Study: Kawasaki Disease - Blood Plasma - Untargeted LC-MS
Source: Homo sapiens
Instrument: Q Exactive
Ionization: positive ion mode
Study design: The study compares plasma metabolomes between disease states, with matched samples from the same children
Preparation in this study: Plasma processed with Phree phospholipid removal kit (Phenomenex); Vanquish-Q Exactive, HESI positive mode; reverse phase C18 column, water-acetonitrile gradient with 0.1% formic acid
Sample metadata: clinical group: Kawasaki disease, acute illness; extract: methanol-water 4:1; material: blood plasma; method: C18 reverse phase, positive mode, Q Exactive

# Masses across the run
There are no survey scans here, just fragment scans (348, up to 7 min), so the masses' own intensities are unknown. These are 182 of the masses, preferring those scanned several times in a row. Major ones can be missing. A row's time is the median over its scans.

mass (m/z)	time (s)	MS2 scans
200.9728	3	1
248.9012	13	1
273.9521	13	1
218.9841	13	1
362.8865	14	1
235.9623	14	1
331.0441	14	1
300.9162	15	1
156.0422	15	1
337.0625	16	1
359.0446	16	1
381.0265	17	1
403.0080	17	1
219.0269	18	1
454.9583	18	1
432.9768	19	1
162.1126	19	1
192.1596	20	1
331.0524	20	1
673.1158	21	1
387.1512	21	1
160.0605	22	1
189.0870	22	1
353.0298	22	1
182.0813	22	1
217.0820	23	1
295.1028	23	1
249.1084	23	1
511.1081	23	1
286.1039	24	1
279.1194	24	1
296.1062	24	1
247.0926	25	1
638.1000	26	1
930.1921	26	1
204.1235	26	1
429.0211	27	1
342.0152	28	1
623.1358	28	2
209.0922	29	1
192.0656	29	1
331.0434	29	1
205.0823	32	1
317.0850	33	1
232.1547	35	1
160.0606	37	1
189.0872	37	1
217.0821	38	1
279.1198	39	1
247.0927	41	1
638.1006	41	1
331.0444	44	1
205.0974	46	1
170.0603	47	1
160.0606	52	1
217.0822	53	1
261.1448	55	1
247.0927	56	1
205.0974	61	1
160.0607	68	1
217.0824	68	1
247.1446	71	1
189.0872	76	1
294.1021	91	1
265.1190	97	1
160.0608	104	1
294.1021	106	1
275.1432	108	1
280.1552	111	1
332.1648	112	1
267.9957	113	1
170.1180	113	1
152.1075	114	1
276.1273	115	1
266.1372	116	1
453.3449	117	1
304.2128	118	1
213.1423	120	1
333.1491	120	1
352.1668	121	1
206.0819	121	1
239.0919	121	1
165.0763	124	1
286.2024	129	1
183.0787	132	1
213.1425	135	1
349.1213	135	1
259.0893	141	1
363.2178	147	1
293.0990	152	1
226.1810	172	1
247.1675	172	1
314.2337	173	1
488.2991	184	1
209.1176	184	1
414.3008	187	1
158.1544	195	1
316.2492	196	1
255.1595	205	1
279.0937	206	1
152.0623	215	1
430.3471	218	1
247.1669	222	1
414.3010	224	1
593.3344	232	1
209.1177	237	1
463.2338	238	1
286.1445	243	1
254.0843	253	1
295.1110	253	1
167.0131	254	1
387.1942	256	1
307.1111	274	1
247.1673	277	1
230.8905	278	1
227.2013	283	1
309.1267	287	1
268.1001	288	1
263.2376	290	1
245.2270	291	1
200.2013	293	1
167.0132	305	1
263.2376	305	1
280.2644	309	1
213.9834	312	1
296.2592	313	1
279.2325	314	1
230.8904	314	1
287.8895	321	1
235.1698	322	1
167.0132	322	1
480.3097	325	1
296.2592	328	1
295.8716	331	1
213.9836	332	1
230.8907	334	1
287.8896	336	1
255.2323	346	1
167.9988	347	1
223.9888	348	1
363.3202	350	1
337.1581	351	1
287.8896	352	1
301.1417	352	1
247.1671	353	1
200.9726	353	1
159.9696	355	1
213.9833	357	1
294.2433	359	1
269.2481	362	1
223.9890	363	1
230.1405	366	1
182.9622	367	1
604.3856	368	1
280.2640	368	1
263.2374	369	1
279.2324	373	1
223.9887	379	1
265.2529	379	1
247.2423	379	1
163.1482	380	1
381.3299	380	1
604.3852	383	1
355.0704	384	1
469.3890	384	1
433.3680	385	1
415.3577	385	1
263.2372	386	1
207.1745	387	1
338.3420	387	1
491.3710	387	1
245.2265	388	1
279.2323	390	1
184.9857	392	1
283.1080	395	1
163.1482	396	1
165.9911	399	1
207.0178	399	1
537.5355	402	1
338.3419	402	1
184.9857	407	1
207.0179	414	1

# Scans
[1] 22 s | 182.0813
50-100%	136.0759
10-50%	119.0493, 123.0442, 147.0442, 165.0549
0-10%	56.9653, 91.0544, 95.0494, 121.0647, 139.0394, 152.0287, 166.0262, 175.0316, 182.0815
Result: C9H11NO3, seen as [M+H]+. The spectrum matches Tyrosine, NC(Cc1ccc(O)cc1)C(=O)O (MSI level 2). A positional isomer or stereoisomer could give the same spectrum.

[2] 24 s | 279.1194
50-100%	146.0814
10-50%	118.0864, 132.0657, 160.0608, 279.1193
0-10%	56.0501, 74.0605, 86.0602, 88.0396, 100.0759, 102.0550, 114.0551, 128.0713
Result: Fragments: 160.0608 C6H10NO4+, 146.0814 C6H12NO3+. Likely Hydroxyethylethylenediaminetriacetic acid, O=C(O)CN(CCO)CCN(CC(=O)O)CC(=O)O (C10H18N2O7, [M+H]+). (p = 0.80).
Candidates for C10H18N2O7 [M+H]+, with the chance of each: Hydroxyethylethylenediaminetriacetic acid, O=C(O)CN(CCO)CCN(CC(=O)O)CC(=O)O 0.80 | not listed 0.20

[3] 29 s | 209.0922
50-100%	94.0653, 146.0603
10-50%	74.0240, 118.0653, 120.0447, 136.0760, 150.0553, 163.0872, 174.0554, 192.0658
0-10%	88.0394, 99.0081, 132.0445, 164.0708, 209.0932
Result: Neutral formula C10H12N2O3 ([M+H]+); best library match Kynurenine, SMILES Nc1ccccc1C(=O)CC(N)C(=O)O. Regioisomers cannot be ruled out by MS2.

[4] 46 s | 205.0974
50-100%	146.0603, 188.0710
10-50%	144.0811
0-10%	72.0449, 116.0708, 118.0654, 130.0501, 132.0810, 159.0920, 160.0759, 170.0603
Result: Losses: H3N (ammonia) to 188.0710. [M+H]+, C11H12N2O2, NC(Cc1c[nH]c2ccccc12)C(=O)O, Tryptophan [level 2] The isomer O=C(O)CNCc1c[nH]c2ccccc12 fits about as well.

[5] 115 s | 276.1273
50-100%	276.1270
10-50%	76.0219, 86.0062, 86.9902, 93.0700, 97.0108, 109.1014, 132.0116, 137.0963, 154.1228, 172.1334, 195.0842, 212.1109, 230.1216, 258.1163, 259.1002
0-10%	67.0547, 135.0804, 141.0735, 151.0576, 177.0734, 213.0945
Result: Mass differences fit NH3 to 259.1002, H2O to 258.1163, CH2O2 to 230.1216, CH2O2 + H2O to 212.1109. Tentatively 2-(7-carboxyheptyl)-1,3-thiazolidine-4-carboxylic acid, O=C(O)CCCCCCCC1NC(C(=O)O)CS1 (C12H21NO4S, [M+H]+). (p = 0.68). Class: Carboxylic acids and derivatives.
Candidates for C12H21NO4S [M+H]+, with the chance of each: 2-(7-carboxyheptyl)-1,3-thiazolidine-4-carboxylic acid, O=C(O)CCCCCCCC1NC(C(=O)O)CS1 0.68 | not listed 0.32

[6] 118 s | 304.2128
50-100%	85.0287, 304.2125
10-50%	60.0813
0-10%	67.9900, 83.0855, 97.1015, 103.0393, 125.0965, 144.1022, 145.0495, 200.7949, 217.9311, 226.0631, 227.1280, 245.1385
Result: Fragments: 245.1385 C12H21O5+, 227.1280 C12H19O4+, 145.0495 C6H9O4+, 125.0965 C8H13O+, 85.0287 C4H5O2+, 60.0813 C3H10N+. Fragments are those of a acylcarnitine. Mass fits CAR 8:0;O, C15H29NO5, as [M+H]+. Only the carbons, unsaturation and extra oxygens of the chain are known.

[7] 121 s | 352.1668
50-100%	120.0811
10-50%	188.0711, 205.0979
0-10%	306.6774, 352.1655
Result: Assigned product ions: 205.0979 C11H13N2O2+, 188.0711 C11H10NO2+, 120.0811 C8H10N+. H-phe-trp-oh, NC(Cc1ccccc1)C(=O)NC(Cc1c[nH]c2ccccc12)C(=O)O or a close isomer (C20H21N3O3, [M+H]+). (p = 0.99)

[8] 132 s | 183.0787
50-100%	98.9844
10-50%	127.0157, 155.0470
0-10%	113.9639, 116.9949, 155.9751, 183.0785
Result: Fragment formulas: 155.0470 C4H12O4P+, 127.0157 C2H8O4P+, 98.9844 H4O4P+. Best structure, with high confidence: Triethyl phosphate, CCOP(=O)(OCC)OCC (C6H15O4P, [M+H]+). (p = 0.98).
Candidates for C6H15O4P [M+H]+, with the chance of each: Triethyl phosphate, CCOP(=O)(OCC)OCC 0.98 | not listed 0.02

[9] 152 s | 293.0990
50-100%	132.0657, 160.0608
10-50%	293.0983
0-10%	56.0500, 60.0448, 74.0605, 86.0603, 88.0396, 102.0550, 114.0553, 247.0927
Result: Peaks explained: 160.0608 C6H10NO4+, 132.0657 C5H10NO3+. EDTA, C10H16N2O8, [M+H]+, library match (level 2). SMILES O=C(O)CN(CCN(CC(=O)O)CC(=O)O)CC(=O)O

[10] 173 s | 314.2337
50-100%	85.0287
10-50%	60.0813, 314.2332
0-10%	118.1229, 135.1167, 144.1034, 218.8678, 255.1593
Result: Level 3: CAR 10:1 | C17H31NO4 | [M+H]+.

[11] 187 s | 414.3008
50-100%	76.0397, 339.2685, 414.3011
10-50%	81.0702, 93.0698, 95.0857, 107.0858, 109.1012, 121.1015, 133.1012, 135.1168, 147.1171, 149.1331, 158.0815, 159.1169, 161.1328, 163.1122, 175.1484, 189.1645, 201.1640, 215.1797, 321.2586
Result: Neutral losses: C2H5NO2 (glycine) to 339.2685. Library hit: Glycoursodeoxycholic acid; C26H43NO5; [M+H-2H2O]+; CC(CCC(=O)NCC(=O)O)C1CCC2C3C(O)CC4CC(O)CCC4(C)C3CCC12C.

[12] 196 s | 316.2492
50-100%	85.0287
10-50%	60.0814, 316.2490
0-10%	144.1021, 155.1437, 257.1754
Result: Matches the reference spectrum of CAR 10:0: C17H33NO4, ion [M+H]+.

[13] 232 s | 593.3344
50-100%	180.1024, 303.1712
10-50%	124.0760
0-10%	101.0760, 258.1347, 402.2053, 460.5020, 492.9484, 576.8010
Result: Tentatively Urobilinogen, CCC1=C(C)C(Cc2[nH]c(Cc3[nH]c(CC4NC(=O)C(C)=C4CC)c(C)c3CCC(=O)O)c(CCC(=O)O)c2C)NC1=O (C33H44N4O6, [M+H]+). (p = 0.67).
Candidates for C33H44N4O6 [M+H]+, with the chance of each: Urobilinogen, CCC1=C(C)C(Cc2[nH]c(Cc3[nH]c(CC4NC(=O)C(C)=C4CC)c(C)c3CCC(=O)O)c(CCC(=O)O)c2C)NC1=O 0.67 | CCC1=C(C)C(Cc2[nH]c(Cc3[nH]c(CC4NC(=O)C(CC)=C4C)c(C)c3CCC(=O)O)c(CCC(=O)O)c2C)NC1=O 0.06 | not listed 0.27

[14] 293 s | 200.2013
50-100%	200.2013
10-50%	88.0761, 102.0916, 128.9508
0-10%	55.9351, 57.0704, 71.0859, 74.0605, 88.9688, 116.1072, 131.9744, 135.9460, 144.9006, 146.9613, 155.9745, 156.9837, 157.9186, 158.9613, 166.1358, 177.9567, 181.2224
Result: [M+H]+ of C12H25NO; a weak lead is Dodecanamide, CCCCCCCCCCCC(N)=O or something close to it.

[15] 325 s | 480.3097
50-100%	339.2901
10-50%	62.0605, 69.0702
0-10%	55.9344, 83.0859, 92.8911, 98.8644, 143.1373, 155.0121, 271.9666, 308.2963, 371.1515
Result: Level 3: LPE 18:1 | C23H46NO7P | [M+H]+. The chain is known only by its carbons and double bonds.

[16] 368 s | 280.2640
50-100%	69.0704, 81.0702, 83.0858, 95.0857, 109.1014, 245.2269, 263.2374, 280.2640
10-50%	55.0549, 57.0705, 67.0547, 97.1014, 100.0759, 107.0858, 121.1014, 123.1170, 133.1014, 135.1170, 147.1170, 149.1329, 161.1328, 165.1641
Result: Mass differences fit NH3 to 263.2374, H2O + NH3 to 245.2269. Fragments: 263.2374 C18H31O+, 95.0857 C7H11+, 81.0702 C6H9+. Tentatively the lipid FA 18:2 amide (C18H33NO, [M+H]+). (p = 0.66)

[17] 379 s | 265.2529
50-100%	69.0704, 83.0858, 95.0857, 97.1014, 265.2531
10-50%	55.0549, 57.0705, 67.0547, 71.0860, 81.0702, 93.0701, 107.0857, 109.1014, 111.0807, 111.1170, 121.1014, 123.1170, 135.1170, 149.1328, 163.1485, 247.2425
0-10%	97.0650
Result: [M+H-H2O]+ of FA 18:1, C18H34O2; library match, given at the level the spectrum supports. Double-bond position and branching are not determined.

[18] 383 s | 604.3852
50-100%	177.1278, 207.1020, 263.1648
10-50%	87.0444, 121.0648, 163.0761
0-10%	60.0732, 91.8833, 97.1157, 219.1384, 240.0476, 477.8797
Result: Likely Cc1cc(CCC(=O)OCCOCCOCCOC(=O)CCc2cc(C)c(O)c(C(C)(C)C)c2)cc(C(C)(C)C)c1O (C34H50O8, [M+NH4]+). (p = 0.85). Class: Benzene and substituted derivatives.
Candidates for C34H50O8 [M+NH4]+, with the chance of each: Cc1cc(CCC(=O)OCCOCCOCCOC(=O)CCc2cc(C)c(O)c(C(C)(C)C)c2)cc(C(C)(C)C)c1O 0.85 | not listed 0.15

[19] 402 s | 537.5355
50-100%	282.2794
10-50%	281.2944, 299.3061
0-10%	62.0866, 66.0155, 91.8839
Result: [M+H]+ of C34H68N2O2; probably N-[2-(hexadecanoylamino)ethyl]hexadecanamide, CCCCCCCCCCCCCCCC(=O)NCCNC(=O)CCCCCCCCCCCCCCC or a near isomer. (p = 0.72)

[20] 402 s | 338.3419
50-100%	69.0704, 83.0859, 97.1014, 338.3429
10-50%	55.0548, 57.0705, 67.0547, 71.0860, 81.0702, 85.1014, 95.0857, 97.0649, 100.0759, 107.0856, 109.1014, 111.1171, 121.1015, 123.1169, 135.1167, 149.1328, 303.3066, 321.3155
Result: Fragments: 83.0859 C6H11+, 69.0704 C5H9+. [M+H]+ of FA 22:1 amide, C22H43NO; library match, given at the level the spectrum supports. The chain is known only by its carbons and double bonds.

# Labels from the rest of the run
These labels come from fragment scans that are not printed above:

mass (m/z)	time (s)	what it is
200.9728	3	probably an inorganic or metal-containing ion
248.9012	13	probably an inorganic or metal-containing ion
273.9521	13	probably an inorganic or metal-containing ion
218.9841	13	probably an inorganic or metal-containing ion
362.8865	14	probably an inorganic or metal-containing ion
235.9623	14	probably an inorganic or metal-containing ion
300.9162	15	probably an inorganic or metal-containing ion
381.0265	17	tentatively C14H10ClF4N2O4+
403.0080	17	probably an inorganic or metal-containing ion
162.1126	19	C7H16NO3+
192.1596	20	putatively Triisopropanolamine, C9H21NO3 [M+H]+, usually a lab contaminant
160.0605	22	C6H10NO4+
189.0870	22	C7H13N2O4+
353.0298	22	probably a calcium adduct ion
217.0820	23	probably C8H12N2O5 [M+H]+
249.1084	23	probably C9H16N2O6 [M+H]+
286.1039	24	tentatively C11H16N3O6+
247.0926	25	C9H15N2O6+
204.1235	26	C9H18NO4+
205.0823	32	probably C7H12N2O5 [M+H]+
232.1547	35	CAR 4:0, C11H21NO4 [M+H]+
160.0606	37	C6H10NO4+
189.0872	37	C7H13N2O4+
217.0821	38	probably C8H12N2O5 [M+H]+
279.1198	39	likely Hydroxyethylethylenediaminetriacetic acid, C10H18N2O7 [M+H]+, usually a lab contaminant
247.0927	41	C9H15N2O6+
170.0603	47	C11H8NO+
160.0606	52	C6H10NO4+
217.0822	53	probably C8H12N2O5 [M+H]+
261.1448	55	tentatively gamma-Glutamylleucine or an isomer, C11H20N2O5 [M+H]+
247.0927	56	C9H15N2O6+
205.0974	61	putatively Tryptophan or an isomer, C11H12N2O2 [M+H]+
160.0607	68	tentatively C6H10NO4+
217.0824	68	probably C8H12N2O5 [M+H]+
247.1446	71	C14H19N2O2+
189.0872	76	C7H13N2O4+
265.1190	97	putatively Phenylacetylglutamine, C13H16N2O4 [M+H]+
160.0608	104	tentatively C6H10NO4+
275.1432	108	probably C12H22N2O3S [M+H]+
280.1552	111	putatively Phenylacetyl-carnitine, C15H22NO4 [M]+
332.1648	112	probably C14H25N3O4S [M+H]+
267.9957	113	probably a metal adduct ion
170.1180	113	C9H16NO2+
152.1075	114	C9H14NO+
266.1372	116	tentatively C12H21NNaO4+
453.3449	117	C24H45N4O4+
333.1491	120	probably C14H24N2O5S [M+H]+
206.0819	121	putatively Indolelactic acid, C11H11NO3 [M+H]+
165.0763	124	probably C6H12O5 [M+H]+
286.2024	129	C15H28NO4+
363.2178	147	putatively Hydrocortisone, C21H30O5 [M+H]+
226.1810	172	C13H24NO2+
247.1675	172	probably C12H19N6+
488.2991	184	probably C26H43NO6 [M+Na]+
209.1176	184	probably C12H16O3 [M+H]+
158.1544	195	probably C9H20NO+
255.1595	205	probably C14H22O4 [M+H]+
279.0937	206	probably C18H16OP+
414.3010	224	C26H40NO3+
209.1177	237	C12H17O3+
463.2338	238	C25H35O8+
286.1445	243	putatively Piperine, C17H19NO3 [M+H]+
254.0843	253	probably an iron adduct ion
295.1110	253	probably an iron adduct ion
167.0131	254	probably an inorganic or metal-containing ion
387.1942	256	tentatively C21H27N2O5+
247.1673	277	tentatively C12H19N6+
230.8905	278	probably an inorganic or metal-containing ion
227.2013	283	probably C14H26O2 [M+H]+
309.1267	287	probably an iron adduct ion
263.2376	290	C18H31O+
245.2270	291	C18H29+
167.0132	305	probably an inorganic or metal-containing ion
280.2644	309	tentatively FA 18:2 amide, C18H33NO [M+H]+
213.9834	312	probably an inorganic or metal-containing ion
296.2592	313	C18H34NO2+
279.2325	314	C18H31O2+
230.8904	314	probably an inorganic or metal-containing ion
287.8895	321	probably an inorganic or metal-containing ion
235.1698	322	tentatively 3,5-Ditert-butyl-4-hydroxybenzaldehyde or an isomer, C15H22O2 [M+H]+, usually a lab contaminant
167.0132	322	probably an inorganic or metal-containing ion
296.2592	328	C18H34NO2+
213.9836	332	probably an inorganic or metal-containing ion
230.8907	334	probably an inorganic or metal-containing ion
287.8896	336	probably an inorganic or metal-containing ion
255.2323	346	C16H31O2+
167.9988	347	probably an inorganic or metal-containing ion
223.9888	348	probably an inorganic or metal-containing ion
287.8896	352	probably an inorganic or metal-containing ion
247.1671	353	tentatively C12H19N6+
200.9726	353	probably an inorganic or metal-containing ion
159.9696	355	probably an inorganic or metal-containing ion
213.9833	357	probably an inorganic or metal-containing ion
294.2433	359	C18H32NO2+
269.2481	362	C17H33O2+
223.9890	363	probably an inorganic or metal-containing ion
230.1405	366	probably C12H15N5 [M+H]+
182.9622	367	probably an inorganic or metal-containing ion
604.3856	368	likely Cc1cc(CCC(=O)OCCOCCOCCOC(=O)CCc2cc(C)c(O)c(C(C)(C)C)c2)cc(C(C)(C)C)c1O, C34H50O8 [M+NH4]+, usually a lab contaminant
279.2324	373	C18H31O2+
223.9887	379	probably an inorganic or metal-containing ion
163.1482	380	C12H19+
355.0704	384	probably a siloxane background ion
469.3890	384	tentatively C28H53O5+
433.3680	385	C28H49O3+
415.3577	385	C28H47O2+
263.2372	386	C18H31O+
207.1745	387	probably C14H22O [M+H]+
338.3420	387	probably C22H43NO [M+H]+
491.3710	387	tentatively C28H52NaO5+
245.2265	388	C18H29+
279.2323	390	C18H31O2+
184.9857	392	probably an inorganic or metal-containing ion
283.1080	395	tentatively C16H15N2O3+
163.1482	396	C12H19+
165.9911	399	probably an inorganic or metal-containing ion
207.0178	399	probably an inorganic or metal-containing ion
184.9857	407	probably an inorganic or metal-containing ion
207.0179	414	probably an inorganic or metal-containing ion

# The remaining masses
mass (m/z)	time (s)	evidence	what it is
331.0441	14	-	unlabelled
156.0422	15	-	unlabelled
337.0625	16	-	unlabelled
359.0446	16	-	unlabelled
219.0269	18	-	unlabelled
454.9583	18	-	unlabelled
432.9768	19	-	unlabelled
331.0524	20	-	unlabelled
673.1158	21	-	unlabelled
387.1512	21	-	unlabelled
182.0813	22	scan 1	putatively Tyrosine, C9H11NO3 [M+H]+
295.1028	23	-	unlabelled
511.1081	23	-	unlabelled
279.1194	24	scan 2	likely Hydroxyethylethylenediaminetriacetic acid, C10H18N2O7 [M+H]+, usually a lab contaminant
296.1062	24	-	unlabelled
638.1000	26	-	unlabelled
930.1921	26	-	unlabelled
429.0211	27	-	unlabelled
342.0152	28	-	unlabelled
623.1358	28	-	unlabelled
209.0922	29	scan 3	putatively Kynurenine, C10H12N2O3 [M+H]+
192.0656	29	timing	probably [M+H-NH3]+ of the molecule that gives 209.0922 (putatively Kynurenine)
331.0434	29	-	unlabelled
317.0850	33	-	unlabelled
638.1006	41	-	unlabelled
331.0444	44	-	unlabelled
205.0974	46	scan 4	putatively Tryptophan or an isomer, C11H12N2O2 [M+H]+
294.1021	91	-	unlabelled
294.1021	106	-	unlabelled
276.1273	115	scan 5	tentatively 2-(7-carboxyheptyl)-1,3-thiazolidine-4-carboxylic acid, C12H21NO4S [M+H]+
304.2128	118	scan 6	CAR 8:0;O, C15H29NO5 [M+H]+
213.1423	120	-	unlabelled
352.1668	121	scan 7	H-phe-trp-oh or an isomer, C20H21N3O3 [M+H]+
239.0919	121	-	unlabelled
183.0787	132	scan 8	Triethyl phosphate, C6H15O4P [M+H]+, usually a lab contaminant
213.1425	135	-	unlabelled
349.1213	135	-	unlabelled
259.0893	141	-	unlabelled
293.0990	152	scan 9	putatively EDTA, C10H16N2O8 [M+H]+, usually a lab contaminant
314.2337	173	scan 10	CAR 10:1, C17H31NO4 [M+H]+
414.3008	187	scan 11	putatively Glycoursodeoxycholic acid, C26H43NO5 [M+H-2H2O]+
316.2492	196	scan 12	putatively CAR 10:0, C17H33NO4 [M+H]+
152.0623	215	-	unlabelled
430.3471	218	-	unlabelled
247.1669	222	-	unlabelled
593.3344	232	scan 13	tentatively Urobilinogen, C33H44N4O6 [M+H]+
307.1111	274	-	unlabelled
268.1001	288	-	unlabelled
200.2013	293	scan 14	tentatively Dodecanamide or an isomer, C12H25NO [M+H]+, usually a lab contaminant
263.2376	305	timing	probably [M+H-NH3]+ of the molecule that gives 280.2644 (tentatively FA 18:2 amide)
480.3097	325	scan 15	LPE 18:1, C23H46NO7P [M+H]+
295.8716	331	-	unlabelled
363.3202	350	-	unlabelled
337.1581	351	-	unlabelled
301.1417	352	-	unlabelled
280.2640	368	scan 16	tentatively FA 18:2 amide, C18H33NO [M+H]+
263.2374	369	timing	probably [M+H-NH3]+ of the molecule that gives 280.2640 (tentatively FA 18:2 amide)
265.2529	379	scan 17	putatively FA 18:1, C18H34O2 [M+H-H2O]+
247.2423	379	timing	probably [M+H-2H2O]+ of the molecule that gives 265.2529 (putatively FA 18:1)
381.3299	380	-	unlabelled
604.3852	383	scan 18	likely Cc1cc(CCC(=O)OCCOCCOCCOC(=O)CCc2cc(C)c(O)c(C(C)(C)C)c2)cc(C(C)(C)C)c1O, C34H50O8 [M+NH4]+, usually a lab contaminant
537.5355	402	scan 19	likely N-[2-(hexadecanoylamino)ethyl]hexadecanamide or an isomer, C34H68N2O2 [M+H]+, usually a lab contaminant
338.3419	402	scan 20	putatively FA 22:1 amide, C22H43NO [M+H]+, usually a lab contaminant

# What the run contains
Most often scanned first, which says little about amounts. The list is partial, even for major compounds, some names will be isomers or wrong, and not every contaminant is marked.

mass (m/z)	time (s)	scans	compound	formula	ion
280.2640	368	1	tentatively FA 18:2 amide	C18H33NO	[M+H]+
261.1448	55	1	tentatively gamma-Glutamylleucine or an isomer	C11H20N2O5	[M+H]+
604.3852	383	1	likely Cc1cc(CCC(=O)OCCOCCOCCOC(=O)CCc2cc(C)c(O)c(C(C)(C)C)c2)cc(C(C)(C)C)c1O, usually a lab contaminant	C34H50O8	[M+NH4]+
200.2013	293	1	tentatively Dodecanamide or an isomer, usually a lab contaminant	C12H25NO	[M+H]+
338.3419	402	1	putatively FA 22:1 amide, usually a lab contaminant	C22H43NO	[M+H]+
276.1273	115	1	tentatively 2-(7-carboxyheptyl)-1,3-thiazolidine-4-carboxylic acid	C12H21NO4S	[M+H]+
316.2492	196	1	putatively CAR 10:0	C17H33NO4	[M+H]+
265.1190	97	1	putatively Phenylacetylglutamine	C13H16N2O4	[M+H]+
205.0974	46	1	putatively Tryptophan or an isomer	C11H12N2O2	[M+H]+
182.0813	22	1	putatively Tyrosine	C9H11NO3	[M+H]+
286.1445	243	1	putatively Piperine	C17H19NO3	[M+H]+
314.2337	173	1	CAR 10:1	C17H31NO4	[M+H]+
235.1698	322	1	tentatively 3,5-Ditert-butyl-4-hydroxybenzaldehyde or an isomer, usually a lab contaminant	C15H22O2	[M+H]+
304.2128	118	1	CAR 8:0;O	C15H29NO5	[M+H]+
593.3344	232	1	tentatively Urobilinogen	C33H44N4O6	[M+H]+
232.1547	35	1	CAR 4:0	C11H21NO4	[M+H]+
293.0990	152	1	putatively EDTA, usually a lab contaminant	C10H16N2O8	[M+H]+
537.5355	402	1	likely N-[2-(hexadecanoylamino)ethyl]hexadecanamide or an isomer, usually a lab contaminant	C34H68N2O2	[M+H]+
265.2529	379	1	putatively FA 18:1	C18H34O2	[M+H-H2O]+
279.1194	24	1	likely Hydroxyethylethylenediaminetriacetic acid, usually a lab contaminant	C10H18N2O7	[M+H]+
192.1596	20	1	putatively Triisopropanolamine, usually a lab contaminant	C9H21NO3	[M+H]+
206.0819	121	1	putatively Indolelactic acid	C11H11NO3	[M+H]+
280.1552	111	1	putatively Phenylacetyl-carnitine	C15H22NO4	[M]+
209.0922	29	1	putatively Kynurenine	C10H12N2O3	[M+H]+
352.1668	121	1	H-phe-trp-oh or an isomer	C20H21N3O3	[M+H]+
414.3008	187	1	putatively Glycoursodeoxycholic acid	C26H43NO5	[M+H-2H2O]+
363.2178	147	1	putatively Hydrocortisone	C21H30O5	[M+H]+
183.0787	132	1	Triethyl phosphate, usually a lab contaminant	C6H15O4P	[M+H]+
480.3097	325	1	LPE 18:1	C23H46NO7P	[M+H]+